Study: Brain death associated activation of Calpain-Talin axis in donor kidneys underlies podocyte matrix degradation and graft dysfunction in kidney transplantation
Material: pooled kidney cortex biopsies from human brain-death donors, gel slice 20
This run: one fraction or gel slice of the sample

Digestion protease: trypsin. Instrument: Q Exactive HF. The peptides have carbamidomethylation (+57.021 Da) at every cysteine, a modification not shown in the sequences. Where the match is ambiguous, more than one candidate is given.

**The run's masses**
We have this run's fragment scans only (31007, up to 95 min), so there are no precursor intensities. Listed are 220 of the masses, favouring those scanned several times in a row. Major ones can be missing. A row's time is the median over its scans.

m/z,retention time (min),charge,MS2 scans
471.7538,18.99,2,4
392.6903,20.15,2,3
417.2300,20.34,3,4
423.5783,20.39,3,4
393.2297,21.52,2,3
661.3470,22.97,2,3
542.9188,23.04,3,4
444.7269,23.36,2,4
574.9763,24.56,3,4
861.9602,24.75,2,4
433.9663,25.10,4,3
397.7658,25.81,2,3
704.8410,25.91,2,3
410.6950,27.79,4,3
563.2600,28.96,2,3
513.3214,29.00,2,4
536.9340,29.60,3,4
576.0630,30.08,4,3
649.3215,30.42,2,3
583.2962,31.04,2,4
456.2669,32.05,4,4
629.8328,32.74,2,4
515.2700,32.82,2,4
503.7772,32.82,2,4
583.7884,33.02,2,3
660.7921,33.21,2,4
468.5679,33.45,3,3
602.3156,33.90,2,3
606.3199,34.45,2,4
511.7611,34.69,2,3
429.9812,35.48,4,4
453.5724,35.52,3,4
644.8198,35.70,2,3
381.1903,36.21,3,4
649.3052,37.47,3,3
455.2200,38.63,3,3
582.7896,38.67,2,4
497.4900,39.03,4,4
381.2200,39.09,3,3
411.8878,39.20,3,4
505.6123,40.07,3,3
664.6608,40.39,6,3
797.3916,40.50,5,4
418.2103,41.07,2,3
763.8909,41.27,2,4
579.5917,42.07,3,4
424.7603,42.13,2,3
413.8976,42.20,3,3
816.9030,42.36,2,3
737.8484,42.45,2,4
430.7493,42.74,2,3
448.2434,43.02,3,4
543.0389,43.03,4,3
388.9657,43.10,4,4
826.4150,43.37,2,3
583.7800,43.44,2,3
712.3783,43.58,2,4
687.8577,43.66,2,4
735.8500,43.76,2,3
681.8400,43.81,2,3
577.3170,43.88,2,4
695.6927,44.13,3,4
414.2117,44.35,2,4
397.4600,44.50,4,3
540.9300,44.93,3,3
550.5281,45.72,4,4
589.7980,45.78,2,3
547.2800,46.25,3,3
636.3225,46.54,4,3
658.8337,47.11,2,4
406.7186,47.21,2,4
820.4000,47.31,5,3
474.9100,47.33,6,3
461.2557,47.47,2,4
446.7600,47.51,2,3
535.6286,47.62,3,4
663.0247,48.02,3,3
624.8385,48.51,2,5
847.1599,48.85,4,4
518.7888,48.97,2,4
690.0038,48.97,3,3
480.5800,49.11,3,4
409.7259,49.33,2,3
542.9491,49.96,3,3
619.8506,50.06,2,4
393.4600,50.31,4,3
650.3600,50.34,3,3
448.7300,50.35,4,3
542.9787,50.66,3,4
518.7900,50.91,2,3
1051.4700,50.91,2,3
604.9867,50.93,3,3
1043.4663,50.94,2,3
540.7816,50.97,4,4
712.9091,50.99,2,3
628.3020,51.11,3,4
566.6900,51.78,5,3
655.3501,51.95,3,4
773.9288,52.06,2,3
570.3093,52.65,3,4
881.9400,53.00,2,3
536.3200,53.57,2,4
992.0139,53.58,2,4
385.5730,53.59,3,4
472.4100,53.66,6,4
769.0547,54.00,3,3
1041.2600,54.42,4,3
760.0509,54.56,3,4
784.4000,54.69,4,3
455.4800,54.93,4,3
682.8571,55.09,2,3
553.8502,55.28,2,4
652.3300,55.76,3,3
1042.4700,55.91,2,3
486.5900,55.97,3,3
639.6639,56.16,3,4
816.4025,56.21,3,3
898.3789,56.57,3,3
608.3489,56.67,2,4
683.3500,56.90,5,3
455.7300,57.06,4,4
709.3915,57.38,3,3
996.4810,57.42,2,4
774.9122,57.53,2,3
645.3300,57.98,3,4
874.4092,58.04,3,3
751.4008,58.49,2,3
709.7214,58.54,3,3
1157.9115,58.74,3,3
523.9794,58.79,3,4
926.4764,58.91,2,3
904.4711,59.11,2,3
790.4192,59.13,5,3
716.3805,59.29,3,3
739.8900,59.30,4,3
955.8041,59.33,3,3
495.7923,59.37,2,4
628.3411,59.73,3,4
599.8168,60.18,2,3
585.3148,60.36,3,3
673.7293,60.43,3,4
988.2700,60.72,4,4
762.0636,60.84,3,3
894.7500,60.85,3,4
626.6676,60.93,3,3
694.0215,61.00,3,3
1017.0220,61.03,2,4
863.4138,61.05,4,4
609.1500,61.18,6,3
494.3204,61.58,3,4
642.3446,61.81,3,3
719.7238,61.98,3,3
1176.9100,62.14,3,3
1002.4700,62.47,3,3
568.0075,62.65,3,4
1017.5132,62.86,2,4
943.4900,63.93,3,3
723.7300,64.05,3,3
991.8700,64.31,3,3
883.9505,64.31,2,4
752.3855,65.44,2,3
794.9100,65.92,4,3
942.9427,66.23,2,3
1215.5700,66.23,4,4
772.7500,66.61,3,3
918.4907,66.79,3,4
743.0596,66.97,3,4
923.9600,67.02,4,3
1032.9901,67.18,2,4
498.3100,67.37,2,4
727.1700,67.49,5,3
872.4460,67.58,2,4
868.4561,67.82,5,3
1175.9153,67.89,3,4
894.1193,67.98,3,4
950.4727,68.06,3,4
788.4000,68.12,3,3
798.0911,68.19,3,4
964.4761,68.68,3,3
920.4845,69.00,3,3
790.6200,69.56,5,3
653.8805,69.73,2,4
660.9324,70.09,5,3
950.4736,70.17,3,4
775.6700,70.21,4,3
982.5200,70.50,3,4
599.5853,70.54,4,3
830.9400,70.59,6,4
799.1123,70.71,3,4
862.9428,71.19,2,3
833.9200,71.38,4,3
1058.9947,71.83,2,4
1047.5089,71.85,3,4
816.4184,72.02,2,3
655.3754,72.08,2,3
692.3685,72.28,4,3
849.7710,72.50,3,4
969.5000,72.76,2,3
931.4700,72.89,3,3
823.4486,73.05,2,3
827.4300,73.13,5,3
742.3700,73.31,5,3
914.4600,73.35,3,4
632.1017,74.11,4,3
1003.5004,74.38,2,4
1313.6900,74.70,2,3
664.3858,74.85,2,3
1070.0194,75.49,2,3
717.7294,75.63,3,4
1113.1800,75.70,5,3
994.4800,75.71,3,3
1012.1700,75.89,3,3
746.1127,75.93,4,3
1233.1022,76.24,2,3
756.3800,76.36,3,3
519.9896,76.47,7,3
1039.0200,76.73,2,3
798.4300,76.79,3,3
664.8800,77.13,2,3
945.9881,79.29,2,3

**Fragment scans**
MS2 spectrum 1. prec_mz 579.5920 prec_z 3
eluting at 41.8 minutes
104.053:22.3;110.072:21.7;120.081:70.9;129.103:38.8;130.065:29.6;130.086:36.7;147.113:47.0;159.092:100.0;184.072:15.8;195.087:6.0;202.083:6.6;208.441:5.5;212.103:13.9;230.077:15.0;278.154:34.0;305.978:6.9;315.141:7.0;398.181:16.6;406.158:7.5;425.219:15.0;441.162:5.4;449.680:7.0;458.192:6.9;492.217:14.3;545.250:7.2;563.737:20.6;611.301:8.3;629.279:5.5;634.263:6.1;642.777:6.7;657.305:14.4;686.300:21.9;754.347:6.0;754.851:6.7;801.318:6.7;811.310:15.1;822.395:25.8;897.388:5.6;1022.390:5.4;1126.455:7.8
Best hit: NDGHYRGDPNWFMK
Certainty: confident, 99%
Peak assignments: Imm-W = 159.092 | Imm-F = 120.081 | y1 = 147.113 | y1-H2O = 129.103 | y1-NH3 = 130.086 | y2 = 278.154 | y6 = 822.395 | Imm-M = 104.053 | Imm-H = 110.072 | b10^2+ = 563.737 | internal PNW = 398.181 | y3 = 425.219 | b2 = 230.077 | y10^2+ = 657.305 | internal YRGD = 492.217 | internal PN = 212.103 | y4 = 611.301 | b10 = 1126.455 | internal PNWF = 545.250 | b8-NH3^2+ = 449.680 | b8^2+ = 458.192 | y12^2+ isotope = 754.851 | a2 = 202.083 | y12^2+ = 754.347 | internal GH = 195.087

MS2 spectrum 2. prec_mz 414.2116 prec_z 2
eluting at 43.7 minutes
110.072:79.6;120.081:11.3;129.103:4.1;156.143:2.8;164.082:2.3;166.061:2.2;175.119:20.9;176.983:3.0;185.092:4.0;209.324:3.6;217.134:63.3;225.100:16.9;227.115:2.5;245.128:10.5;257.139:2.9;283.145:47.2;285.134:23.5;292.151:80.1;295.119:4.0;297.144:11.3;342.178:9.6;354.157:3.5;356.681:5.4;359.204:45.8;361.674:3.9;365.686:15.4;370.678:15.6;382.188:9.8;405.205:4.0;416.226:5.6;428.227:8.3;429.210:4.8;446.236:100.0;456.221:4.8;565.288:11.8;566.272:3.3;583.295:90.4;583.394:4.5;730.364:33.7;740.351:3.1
Best hit: PFHSPSR
Certainty: confident, 99%
Peak assignments: y4 = 446.236 | y5 = 583.295 | y5^2+ = 292.151 | Imm-H = 110.072 | a2 = 217.134 | y5-H2O^2+ = 283.145 | y3 = 359.204 | y6 = 730.364 | internal FH = 285.134 | y1 = 175.119 | internal HS = 225.100 | y6^2+ = 365.686 | y5-H2O = 565.288 | Imm-F = 120.081 | b2 = 245.128 | b3 = 382.188 | y3-NH3 = 342.178 | y4-H2O = 428.227 | y6-H2O^2+ = 356.681 | y4-NH3 = 429.210 | parent-H2O^2+ = 405.205 | internal SP = 185.092 | b5 = 566.272 | internal FH-CO = 257.139 | b2-H2O = 227.115

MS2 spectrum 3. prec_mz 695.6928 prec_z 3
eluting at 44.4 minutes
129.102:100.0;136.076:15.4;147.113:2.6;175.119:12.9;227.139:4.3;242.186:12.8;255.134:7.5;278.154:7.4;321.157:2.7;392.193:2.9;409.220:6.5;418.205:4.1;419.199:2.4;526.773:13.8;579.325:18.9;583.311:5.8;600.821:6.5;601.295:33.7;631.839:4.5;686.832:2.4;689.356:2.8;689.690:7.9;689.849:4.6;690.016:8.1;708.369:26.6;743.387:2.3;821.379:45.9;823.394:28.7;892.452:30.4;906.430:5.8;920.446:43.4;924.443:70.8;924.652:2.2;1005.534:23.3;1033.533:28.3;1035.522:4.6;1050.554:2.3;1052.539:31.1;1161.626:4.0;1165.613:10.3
Best hit: RLSEDYGVLKTDEGIAYR
Certainty: confident, 99%
Peak assignments: y8 = 924.443 | b7 = 821.379 | b8 = 920.446 | b5 = 601.295 | y9 = 1052.539 | a8 = 892.452 | y7 = 823.394 | b9 = 1033.533 | y6 = 708.369 | a9 = 1005.534 | y5 = 579.325 | Imm-Y = 136.076 | y9^2+ = 526.773 | y1 = 175.119 | internal LK = 242.186 | y10 = 1165.613 | parent-NH3^3+ = 690.016 | parent-H2O^3+ = 689.690 | y3 = 409.220 | y10^2+ = 583.311 | y8-H2O = 906.430 | b11^2+ = 631.839 | b10 = 1161.626 | y3-NH3 = 392.193 | b12^2+ = 689.356 | y2-NH3 = 321.157

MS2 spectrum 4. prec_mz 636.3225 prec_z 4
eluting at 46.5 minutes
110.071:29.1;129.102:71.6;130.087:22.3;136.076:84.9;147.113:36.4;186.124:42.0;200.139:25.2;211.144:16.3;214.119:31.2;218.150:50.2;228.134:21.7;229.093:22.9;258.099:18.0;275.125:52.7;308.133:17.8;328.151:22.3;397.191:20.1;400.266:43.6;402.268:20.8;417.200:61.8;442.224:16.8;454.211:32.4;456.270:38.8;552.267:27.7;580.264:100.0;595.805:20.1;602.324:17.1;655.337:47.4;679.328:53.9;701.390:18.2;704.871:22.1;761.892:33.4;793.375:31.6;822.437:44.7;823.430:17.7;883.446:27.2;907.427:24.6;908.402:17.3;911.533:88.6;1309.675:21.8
Best hit: HHAAYVNNLNVTEEKYQEALAK
Certainty: confident, 99%
Peak assignments: b5 = 580.264 | Imm-Y = 136.076 | y1-H2O = 129.102 | b4 = 417.200 | b6 = 679.328 | b2 = 275.125 | y2 = 218.150 | y11^2+ = 655.337 | y7 = 822.437 | internal VN-CO = 186.124 | y1 = 147.113 | y13^2+ = 761.892 | b8^2+ = 454.211 | b7 = 793.375 | internal VN = 214.119 | Imm-H = 110.071 | a5 = 552.267 | y2-H2O = 200.139 | internal NN = 229.093 | y1-NH3 = 130.087 | b3-H2O = 328.151 | y12^2+ = 704.871 | y11 = 1309.675 | internal NL = 228.134 | y4 = 402.268 | y10-H2O^2+ = 595.805 | b7^2+ = 397.191

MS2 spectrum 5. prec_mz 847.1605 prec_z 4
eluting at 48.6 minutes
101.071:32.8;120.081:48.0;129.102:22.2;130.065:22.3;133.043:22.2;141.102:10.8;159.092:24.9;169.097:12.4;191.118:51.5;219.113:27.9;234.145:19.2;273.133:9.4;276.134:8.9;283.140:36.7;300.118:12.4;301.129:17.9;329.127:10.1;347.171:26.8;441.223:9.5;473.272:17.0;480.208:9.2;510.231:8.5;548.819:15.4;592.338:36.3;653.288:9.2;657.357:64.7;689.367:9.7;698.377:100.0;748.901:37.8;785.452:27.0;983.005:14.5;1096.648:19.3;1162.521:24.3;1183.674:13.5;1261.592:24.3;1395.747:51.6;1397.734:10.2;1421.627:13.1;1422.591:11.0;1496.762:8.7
Best hit: AFQYVETHGEVCPANWTPDSPTIKPSPAASK
Certainty: fairly confident, 90%
Peak assignments: y14^2+ = 698.377 | y7 = 657.357 | y14 = 1395.747 | a2 = 191.118 | Imm-F = 120.081 | y15^2+ = 748.901 | internal PAN = 283.140 | y12^2+ = 592.338 | Imm-Q = 101.071 | b2 = 219.113 | y8 = 785.452 | b3 = 347.171 | Imm-W = 159.092 | b10 = 1162.521 | b11 = 1261.592 | y1-H2O = 129.102 | Imm-C(cam) = 133.043 | y11 = 1096.648 | y2 = 234.145 | internal NW = 301.129 | y5 = 473.272 | y11^2+ = 548.819 | y19^2+ = 983.005 | y12 = 1183.674 | b12 = 1421.627 | internal PA = 169.097 | internal PDS = 300.118 | internal PA-CO = 141.102 | internal CPA = 329.127 | y14-H2O^2+ = 689.367 | internal NW-CO = 273.133 | internal FQ = 276.134 | b4 = 510.231

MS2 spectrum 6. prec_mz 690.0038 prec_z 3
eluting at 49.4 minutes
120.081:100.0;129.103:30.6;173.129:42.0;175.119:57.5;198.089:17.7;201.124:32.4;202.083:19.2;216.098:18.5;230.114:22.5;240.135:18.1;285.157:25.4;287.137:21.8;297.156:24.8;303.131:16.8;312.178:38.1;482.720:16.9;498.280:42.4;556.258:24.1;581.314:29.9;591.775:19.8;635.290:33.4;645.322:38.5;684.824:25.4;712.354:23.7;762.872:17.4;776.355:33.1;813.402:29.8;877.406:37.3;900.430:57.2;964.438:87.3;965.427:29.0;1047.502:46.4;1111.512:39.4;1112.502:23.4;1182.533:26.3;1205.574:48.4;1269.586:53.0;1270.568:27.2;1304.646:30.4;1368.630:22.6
Best hit: LSNTQGVVSAFSTMM(ox)SVHR
Certainty: fairly confident, 95%
Peak assignments: Imm-F = 120.081 | y8 = 964.438 | y1 = 175.119 | y11 = 1269.586 | y11-CH4SO = 1205.574 | y9-CH4SO = 1047.502 | y4 = 498.280 | a2 = 173.129 | y9 = 1111.512 | y5 = 645.322 | y2 = 312.178 | y7 = 877.406 | y11^2+ = 635.290 | y6 = 776.355 | b2 = 201.124 | y12-CH4SO = 1304.646 | y5-CH4SO = 581.314 | y7-CH4SO = 813.402 | y10 = 1182.533 | internal QGV = 285.157 | y12^2+ = 684.824 | b3-H2O = 297.156 | y9^2+ = 556.258 | y6-CH4SO = 712.354 | y12 = 1368.630 | internal TQ = 230.114 | internal TQG = 287.137 | y10^2+ = 591.775 | internal SN = 202.083 | internal NT = 216.098 | internal NT-H2O = 198.089 | y14^2+ = 762.872 | y8^2+ = 482.720 | internal SNT = 303.131

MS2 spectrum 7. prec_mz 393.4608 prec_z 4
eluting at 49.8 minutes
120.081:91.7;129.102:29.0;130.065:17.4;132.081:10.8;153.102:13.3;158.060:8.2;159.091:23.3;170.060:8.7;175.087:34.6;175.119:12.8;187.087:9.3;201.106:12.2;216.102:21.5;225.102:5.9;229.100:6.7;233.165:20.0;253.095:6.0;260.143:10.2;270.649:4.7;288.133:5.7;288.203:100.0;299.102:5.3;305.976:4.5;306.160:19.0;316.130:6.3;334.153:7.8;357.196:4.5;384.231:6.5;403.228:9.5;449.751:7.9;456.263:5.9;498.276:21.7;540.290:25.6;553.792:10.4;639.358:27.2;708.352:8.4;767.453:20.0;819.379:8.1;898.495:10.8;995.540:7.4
Best hit: LFWEPMKVHDIR
Certainty: confident, 99%
Peak assignments: y2 = 288.203 | Imm-F = 120.081 | y5 = 639.358 | y4 = 540.290 | Imm-W = 159.091 | y8^2+ = 498.276 | y6 = 767.453 | a2 = 233.165 | internal FW-CO = 306.160 | y1 = 175.119 | internal PM-CO = 201.106 | y7 = 898.495 | y9-H2O^2+ = 553.792 | internal MK = 260.143 | y3 = 403.228 | internal PMKVHD = 708.352 | y7^2+ = 449.751 | internal FW = 334.153 | y8 = 995.540 | internal PM = 229.100 | y6^2+ = 384.231 | internal WE = 316.130 | internal HD = 253.095 | internal PMKV = 456.263 | internal WE-CO = 288.133 | y4^2+ = 270.649 | internal PMK = 357.196

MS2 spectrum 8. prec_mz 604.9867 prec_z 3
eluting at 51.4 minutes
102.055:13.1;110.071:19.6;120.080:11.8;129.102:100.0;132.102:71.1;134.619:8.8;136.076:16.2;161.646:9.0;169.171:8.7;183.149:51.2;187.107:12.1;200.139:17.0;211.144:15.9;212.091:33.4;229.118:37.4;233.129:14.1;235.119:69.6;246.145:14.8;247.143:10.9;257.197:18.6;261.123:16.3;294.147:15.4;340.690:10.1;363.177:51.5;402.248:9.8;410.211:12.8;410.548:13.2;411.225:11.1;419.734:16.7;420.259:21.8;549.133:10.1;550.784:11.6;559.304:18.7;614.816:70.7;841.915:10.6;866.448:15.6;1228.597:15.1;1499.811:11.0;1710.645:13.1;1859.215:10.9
Best hit: KKYPYWPHQPIENL
Certainty: confident, 99%
Peak assignments: b2^2+ = 129.102 | y1 = 132.102 | b9^2+ = 614.816 | internal PH = 235.119 | internal PHQ = 363.177 | internal PI-CO = 183.149 | y2-NH3 = 229.118 | b3 = 420.259 | Imm-H = 110.071 | b2 = 257.197 | internal YP = 261.123 | Imm-Y = 136.076 | internal PI = 211.144 | b6 = 866.448 | y2 = 246.145 | internal YP-CO = 233.129 | Imm-E = 102.055 | b8^2+ = 550.784 | b5^2+ = 340.690 | b3-H2O = 402.248

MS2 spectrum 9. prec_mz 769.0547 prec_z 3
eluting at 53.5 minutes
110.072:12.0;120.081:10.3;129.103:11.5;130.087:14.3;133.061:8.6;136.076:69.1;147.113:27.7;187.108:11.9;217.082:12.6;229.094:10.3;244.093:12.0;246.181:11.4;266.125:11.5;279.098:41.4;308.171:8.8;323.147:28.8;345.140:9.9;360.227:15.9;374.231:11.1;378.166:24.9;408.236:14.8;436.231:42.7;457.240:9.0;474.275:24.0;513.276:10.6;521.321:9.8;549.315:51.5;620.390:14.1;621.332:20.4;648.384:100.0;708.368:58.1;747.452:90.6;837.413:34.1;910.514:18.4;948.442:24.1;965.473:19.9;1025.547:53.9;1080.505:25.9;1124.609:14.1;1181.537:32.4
Best hit: GAHGIIVVYDVTDQESFNNVK
Certainty: confident, 99%
Peak assignments: b7 = 648.384 | b8 = 747.452 | Imm-Y = 136.076 | y6 = 708.368 | b10 = 1025.547 | b6 = 549.315 | b5 = 436.231 | internal YD = 279.098 | y7 = 837.413 | y10 = 1181.537 | b4 = 323.147 | y1 = 147.113 | y9 = 1080.505 | internal VYD = 378.166 | y8-NH3 = 948.442 | y4 = 474.275 | y5 = 621.332 | y8 = 965.473 | b9 = 910.514 | y3 = 360.227 | a5 = 408.236 | y1-NH3 = 130.087 | b11 = 1124.609 | a7 = 620.390 | internal TD = 217.082 | Imm-H = 110.072 | internal DQ = 244.093 | y1-H2O = 129.103 | b3 = 266.125 | y2 = 246.181 | b8^2+ = 374.231 | b10^2+ = 513.276 | internal NN = 229.094 | Imm-F = 120.081 | internal TDQ = 345.140 | a6 = 521.321 | y4-NH3 = 457.240 | internal HGI = 308.171

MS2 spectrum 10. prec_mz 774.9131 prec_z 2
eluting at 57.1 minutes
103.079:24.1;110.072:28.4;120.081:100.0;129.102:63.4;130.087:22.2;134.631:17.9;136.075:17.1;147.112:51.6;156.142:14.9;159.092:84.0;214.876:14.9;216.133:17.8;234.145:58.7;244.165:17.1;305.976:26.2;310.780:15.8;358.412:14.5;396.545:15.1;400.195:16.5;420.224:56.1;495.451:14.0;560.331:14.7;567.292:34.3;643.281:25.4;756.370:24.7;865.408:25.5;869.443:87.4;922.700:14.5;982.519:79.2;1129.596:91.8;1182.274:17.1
Best hit: RQDNEILIFWSK
Certainty: confident, 99%
Peak assignments: Imm-F = 120.081 | b9 = 1129.596 | b7 = 869.443 | Imm-W = 159.092 | b8 = 982.519 | y1-H2O = 129.102 | y2 = 234.145 | y3 = 420.224 | y1 = 147.112 | y4 = 567.292 | b5 = 643.281 | b6 = 756.370 | y1-NH3 = 130.087 | y2-H2O = 216.133 | b3 = 400.195

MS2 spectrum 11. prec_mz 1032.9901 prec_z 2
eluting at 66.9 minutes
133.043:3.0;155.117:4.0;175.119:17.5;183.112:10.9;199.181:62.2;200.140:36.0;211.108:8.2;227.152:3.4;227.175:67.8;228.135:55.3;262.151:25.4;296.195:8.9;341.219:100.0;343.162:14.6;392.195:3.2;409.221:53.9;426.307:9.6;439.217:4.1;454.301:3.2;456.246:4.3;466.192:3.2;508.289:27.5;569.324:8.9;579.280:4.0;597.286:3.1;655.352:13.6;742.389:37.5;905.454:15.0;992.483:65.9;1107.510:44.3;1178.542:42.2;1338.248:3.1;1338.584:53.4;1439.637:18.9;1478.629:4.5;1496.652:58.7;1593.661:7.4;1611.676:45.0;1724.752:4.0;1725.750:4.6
Best hit: LLNLDGTCADSYSFVFSR
Certainty: confident, 99%
Peak assignments: b3 = 341.219 | b2 = 227.175 | y8 = 992.483 | a2 = 199.181 | y13 = 1496.652 | internal LN = 228.135 | y3 = 409.221 | y11 = 1338.584 | y14 = 1611.676 | y9 = 1107.510 | y10 = 1178.542 | y6 = 742.389 | internal LN-CO = 200.140 | y4 = 508.289 | y2 = 262.151 | y12 = 1439.637 | y1 = 175.119 | y7 = 905.454 | internal NLD = 343.162 | y5 = 655.352 | a4 = 426.307 | b5 = 569.324 | y14-H2O = 1593.661 | y15 isotope = 1725.750 | y13-H2O = 1478.629 | internal LNLD = 456.246 | y15 = 1724.752 | y3-NH3 = 392.195 | b4 = 454.301 | Imm-C(cam) = 133.043

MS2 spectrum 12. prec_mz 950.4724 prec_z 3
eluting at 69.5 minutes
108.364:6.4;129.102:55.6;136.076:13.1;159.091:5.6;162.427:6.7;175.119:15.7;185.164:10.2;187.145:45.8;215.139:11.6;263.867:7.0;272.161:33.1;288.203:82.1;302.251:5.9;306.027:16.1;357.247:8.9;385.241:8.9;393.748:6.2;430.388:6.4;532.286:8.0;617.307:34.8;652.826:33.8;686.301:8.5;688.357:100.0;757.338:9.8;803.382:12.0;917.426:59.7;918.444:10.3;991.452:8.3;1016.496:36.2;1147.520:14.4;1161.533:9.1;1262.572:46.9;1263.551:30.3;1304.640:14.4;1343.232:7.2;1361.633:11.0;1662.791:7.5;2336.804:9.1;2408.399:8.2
Best hit: TLGLYGKDQQEAALVDMVNDGVEDLR
Certainty: confident, 99%
Peak assignments: y6 = 688.357 | y2 = 288.203 | y8 = 917.426 | y11 = 1262.572 | a2 = 187.145 | y9 = 1016.496 | b11^2+ = 617.307 | b12^2+ = 652.826 | b3 = 272.161 | y1 = 175.119 | b12 = 1304.640 | y10 = 1147.520 | Imm-Y = 136.076 | y7 = 803.382 | b2 = 215.139 | y12 = 1361.633 | b4 = 385.241 | a4 = 357.247

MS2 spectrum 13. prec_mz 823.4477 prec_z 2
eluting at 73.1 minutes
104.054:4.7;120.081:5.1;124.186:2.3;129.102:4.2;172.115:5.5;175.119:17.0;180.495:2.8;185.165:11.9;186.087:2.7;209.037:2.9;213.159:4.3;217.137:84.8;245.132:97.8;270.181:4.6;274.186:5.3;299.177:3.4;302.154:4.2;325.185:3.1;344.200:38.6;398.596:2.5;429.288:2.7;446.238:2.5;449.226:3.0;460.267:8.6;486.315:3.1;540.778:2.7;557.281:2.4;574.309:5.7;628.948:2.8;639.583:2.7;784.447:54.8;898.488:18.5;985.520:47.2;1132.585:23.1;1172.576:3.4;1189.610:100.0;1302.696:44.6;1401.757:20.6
Best hit: MIVLGFSNPINWVR
Certainty: confident, 99%
Peak assignments: y10 = 1189.610 | b2 = 245.132 | a2 = 217.137 | y6 = 784.447 | y8 = 985.520 | y11 = 1302.696 | b3 = 344.200 | y9 = 1132.585 | y12 = 1401.757 | y7 = 898.488 | y1 = 175.119 | internal IV-CO = 185.165 | y3 = 460.267 | y4 = 574.309 | y2 = 274.186 | Imm-F = 120.081 | Imm-M = 104.054 | internal VLG = 270.181 | internal IV = 213.159 | y10-NH3 = 1172.576 | internal NPI = 325.185 | y4-NH3 = 557.281

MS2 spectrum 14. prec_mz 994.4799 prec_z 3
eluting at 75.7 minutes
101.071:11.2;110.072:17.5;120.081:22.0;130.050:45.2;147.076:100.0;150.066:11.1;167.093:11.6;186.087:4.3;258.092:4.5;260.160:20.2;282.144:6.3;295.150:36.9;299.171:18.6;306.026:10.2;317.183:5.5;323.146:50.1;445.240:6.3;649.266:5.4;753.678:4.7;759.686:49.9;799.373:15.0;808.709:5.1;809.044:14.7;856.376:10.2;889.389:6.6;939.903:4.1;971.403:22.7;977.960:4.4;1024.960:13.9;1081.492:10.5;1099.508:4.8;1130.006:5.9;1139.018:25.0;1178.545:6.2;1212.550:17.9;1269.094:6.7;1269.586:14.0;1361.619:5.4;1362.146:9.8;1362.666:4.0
Best hit: GAGHPCYLDKPEEWHTGLLDFLQGLQ
Certainty: confident, 99%
Peak assignments: y1 = 147.076 | b4 = 323.146 | y1-NH3 = 130.050 | a4 = 295.150 | b20^2+ = 1139.018 | b9 = 971.403 | Imm-F = 120.081 | y2 = 260.160 | y3-H2O = 299.171 | b21^2+ = 1212.550 | Imm-H = 110.072 | b22^2+ isotope = 1269.586 | b18^2+ = 1024.960 | a2 = 101.071 | b19^2+ = 1081.492 | b8 = 856.376 | b22^2+ = 1269.094 | b15^2+ = 889.389 | y4 = 445.240 | b11-H2O = 1178.545 | b20-H2O^2+ = 1130.006 | y3 = 317.183 | internal PCYLD = 649.266 | b24^2+ = 1361.619 | b10 = 1099.508 | internal PC = 258.092 | b3 = 186.087 | b16^2+ = 939.903

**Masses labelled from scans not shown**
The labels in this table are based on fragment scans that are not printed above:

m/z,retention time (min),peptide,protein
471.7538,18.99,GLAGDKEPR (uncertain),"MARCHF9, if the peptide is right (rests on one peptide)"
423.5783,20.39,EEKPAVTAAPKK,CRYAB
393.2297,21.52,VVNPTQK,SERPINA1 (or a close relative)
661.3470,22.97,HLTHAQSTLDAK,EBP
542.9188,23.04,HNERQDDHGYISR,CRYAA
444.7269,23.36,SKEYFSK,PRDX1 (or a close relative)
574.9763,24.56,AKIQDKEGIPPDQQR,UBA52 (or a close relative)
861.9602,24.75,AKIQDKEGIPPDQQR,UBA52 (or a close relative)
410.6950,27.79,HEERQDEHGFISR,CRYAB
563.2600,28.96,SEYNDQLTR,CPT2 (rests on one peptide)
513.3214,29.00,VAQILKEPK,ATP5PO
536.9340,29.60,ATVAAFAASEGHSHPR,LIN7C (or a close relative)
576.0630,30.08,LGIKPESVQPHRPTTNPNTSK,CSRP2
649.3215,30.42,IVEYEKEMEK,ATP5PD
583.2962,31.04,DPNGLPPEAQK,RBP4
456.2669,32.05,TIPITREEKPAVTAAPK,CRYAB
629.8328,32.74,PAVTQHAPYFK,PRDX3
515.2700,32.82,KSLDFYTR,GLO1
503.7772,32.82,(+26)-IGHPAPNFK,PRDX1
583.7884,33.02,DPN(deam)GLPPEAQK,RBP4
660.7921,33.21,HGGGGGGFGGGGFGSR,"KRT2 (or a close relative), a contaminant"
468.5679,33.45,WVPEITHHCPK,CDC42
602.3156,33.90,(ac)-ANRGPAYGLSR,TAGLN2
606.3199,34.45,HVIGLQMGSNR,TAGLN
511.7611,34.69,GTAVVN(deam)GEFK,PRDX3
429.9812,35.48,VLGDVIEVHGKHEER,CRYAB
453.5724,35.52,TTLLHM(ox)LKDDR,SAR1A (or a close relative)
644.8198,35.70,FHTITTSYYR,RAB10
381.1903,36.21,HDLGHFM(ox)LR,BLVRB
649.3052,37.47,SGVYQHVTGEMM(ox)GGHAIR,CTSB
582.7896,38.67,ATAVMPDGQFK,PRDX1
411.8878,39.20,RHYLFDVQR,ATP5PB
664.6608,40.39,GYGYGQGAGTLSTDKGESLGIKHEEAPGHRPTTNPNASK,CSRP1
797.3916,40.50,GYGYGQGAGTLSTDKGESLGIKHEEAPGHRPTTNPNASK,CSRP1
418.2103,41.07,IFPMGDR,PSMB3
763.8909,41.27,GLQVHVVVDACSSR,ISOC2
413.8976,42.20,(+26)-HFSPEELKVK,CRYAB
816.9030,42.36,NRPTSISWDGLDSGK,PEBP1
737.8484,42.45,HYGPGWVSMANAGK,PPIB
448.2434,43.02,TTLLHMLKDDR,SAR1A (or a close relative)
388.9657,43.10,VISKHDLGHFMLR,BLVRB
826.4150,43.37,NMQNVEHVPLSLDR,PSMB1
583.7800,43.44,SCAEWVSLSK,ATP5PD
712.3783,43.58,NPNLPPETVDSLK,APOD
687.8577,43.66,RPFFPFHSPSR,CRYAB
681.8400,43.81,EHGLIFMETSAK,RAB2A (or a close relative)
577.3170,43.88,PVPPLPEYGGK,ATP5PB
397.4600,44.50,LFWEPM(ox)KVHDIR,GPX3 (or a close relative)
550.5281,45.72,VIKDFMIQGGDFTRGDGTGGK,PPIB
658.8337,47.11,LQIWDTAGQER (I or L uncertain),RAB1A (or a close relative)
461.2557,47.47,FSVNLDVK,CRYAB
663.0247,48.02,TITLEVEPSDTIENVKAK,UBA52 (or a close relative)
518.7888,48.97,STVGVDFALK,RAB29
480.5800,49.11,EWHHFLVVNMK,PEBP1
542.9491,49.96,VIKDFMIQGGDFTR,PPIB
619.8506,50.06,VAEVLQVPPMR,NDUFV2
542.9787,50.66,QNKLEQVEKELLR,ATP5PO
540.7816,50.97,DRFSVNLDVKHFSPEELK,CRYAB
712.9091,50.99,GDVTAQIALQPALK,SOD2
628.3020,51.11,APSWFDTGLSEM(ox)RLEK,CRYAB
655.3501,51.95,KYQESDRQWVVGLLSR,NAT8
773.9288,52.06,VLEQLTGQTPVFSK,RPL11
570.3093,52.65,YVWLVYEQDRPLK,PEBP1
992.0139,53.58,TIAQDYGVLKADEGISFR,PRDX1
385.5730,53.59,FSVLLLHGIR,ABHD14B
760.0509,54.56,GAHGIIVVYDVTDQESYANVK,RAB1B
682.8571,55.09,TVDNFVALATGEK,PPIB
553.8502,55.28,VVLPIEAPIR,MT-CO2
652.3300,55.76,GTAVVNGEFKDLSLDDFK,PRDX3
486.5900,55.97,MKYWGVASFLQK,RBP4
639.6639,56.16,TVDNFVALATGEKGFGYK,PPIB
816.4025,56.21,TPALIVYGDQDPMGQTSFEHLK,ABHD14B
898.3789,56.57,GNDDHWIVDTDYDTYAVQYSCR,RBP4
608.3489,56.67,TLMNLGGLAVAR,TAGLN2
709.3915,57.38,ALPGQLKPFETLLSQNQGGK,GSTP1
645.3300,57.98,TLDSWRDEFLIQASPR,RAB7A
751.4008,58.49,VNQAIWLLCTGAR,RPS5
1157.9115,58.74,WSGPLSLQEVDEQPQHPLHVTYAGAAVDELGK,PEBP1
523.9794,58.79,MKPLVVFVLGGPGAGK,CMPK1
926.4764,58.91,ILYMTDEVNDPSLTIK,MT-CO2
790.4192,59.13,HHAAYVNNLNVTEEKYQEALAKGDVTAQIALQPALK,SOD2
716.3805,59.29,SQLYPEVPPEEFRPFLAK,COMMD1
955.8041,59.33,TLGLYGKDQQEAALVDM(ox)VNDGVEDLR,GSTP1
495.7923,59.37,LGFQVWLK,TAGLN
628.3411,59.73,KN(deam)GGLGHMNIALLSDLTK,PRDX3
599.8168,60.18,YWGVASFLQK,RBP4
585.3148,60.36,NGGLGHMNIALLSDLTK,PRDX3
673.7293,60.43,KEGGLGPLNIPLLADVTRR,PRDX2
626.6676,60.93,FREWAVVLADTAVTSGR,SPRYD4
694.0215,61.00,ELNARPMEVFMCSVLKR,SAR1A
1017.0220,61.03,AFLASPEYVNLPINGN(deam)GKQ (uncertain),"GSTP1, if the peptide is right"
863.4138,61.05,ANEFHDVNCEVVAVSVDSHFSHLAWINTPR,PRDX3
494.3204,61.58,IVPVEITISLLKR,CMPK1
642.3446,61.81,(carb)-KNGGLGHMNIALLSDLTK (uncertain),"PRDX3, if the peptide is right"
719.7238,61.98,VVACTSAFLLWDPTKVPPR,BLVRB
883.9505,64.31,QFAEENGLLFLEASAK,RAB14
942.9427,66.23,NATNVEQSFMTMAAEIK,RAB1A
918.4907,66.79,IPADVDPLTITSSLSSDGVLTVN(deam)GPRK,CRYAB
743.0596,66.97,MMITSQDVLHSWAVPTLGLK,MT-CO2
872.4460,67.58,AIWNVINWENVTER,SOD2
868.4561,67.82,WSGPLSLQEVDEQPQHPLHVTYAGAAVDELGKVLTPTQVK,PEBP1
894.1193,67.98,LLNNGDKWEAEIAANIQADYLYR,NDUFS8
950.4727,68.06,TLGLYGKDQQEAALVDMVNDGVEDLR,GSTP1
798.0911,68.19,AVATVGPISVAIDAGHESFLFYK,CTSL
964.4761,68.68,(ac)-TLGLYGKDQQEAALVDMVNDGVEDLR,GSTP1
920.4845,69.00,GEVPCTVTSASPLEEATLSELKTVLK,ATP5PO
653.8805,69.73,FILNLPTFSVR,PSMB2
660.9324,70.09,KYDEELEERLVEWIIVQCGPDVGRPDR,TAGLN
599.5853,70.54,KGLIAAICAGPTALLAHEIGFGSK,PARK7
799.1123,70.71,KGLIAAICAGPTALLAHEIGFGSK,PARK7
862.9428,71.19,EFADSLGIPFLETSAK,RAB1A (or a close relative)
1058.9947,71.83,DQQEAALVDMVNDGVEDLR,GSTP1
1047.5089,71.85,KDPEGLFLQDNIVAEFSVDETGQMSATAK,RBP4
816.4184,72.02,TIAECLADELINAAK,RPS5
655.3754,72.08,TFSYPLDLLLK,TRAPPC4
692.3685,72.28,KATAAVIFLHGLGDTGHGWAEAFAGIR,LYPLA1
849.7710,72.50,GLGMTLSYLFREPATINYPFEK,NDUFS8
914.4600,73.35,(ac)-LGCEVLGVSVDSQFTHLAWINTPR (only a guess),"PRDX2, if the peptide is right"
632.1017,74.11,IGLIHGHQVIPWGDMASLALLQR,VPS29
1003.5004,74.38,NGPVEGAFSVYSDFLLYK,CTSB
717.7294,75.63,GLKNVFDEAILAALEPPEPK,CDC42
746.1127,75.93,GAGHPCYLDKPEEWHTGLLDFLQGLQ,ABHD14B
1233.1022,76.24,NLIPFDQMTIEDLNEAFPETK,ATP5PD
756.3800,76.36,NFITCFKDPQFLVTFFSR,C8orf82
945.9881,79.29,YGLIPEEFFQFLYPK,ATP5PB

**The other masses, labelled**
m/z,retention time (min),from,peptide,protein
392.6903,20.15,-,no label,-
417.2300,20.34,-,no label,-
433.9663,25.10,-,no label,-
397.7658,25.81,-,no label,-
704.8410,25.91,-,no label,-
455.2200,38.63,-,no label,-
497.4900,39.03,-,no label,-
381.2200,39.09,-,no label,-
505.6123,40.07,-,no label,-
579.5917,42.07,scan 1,NDGHYRGDPNWFMK,TAGLN
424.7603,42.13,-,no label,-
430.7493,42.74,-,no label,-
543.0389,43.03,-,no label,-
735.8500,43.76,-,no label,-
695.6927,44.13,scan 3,RLSEDYGVLKTDEGIAYR,PRDX2
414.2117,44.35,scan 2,PFHSPSR,CRYAB
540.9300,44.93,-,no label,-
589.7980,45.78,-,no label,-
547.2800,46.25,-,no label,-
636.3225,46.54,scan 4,HHAAYVNNLNVTEEKYQEALAK,SOD2
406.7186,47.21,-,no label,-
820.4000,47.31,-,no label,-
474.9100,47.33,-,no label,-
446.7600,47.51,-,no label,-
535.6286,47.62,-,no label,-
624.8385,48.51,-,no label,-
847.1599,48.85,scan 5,AFQYVETHGEVCPANWTPDSPTIKPSPAASK,PRDX3
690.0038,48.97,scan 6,LSNTQGVVSAFSTMM(ox)SVHR,ATP5PO
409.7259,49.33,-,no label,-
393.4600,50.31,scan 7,LFWEPMKVHDIR,GPX3 (or a close relative)
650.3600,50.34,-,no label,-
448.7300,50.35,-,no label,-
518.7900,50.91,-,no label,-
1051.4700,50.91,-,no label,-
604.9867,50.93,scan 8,KKYPYWPHQPIENL,ATP5PD
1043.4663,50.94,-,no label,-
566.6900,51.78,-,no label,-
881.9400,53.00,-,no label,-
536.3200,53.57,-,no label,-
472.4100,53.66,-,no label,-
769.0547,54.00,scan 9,GAHGIIVVYDVTDQESFNNVK,RAB1A
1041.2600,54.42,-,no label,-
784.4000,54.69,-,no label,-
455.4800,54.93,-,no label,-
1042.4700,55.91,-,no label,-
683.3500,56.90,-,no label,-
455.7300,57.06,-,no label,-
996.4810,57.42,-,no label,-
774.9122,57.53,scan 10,RQDNEILIFWSK,CRP
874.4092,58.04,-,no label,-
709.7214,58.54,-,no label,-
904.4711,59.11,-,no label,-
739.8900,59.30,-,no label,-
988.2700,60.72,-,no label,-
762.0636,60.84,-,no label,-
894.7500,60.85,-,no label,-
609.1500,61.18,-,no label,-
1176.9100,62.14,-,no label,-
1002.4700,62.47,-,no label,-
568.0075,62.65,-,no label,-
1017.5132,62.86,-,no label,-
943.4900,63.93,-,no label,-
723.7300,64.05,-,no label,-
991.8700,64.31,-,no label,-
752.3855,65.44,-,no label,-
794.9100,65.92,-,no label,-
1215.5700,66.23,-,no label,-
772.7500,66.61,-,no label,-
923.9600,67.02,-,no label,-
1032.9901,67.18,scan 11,LLNLDGTCADSYSFVFSR,RBP4
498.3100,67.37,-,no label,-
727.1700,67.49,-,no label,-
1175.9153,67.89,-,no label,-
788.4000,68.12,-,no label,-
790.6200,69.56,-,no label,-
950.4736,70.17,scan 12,TLGLYGKDQQEAALVDMVNDGVEDLR,GSTP1
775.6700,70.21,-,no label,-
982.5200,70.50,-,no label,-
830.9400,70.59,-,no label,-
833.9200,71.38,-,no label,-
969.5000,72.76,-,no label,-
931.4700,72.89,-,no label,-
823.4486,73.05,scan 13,MIVLGFSNPINWVR,MAIP1
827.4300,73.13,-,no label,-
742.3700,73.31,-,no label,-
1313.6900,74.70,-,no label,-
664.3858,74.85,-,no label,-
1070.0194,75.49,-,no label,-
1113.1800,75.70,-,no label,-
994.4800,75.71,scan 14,GAGHPCYLDKPEEWHTGLLDFLQGLQ,ABHD14B
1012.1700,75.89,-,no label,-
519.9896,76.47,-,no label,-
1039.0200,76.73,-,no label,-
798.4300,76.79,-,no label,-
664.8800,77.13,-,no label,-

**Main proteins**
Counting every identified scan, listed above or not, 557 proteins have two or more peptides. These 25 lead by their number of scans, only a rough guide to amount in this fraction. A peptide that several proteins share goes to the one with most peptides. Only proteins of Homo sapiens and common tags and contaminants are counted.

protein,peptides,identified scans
"Alpha-crystallin B chain (CRYAB, P02511)",34,333
"Phosphatidylethanolamine-binding protein 1 (PEBP1, P30086)",24,268
"Peroxiredoxin-1 (PRDX1, Q06830)",28,151
"Superoxide dismutase [Mn], mitochondrial (SOD2, P04179)",22,148
"Thioredoxin-dependent peroxide reductase, mitochondrial (PRDX3, P30048)",19,146
"Transgelin (TAGLN, Q01995)",37,114
"Peroxiredoxin-2 (PRDX2, P32119)",21,106
"ATP synthase peripheral stalk subunit b, mitochondrial (ATP5PB, P24539)",25,104
"Glutathione S-transferase P (GSTP1, P09211)",19,93
"Ras-related protein Rab-1A (RAB1A, P62820)",29,75
"ATP synthase peripheral stalk subunit OSCP, mitochondrial (ATP5PO, P48047)",22,75
"ATP synthase peripheral stalk subunit d, mitochondrial (ATP5PD, O75947)",23,66
"Parkinson disease protein 7 (PARK7, Q99497)",24,62
"Retinol-binding protein 4 (RBP4, P02753)",19,62
"Peptidyl-prolyl cis-trans isomerase B (PPIB, P23284)",23,61
"Transgelin-2 (TAGLN2, P37802)",27,60
"Ubiquitin-ribosomal protein eL40 fusion protein (UBA52, P62987) (or a close relative)",10,45
"Cytochrome c oxidase subunit 2 (MT-CO2, P00403)",9,45
"Isochorismatase domain-containing protein 2 (ISOC2, Q96AB3)",14,42
"NADH dehydrogenase [ubiquinone] 1 beta subcomplex subunit 10 (NDUFB10, O96000)",17,39
"Cell division control protein 42 homolog (CDC42, P60953)",13,38
"Ras-related protein Rab-2A (RAB2A, P61019)",19,36
"NADH dehydrogenase [ubiquinone] flavoprotein 2, mitochondrial (NDUFV2, P19404)",16,36
"NADH dehydrogenase [ubiquinone] iron-sulfur protein 8, mitochondrial (NDUFS8, O00217)",13,35
"NADH dehydrogenase [ubiquinone] 1 beta subcomplex subunit 9 (NDUFB9, Q9Y6M9)",17,34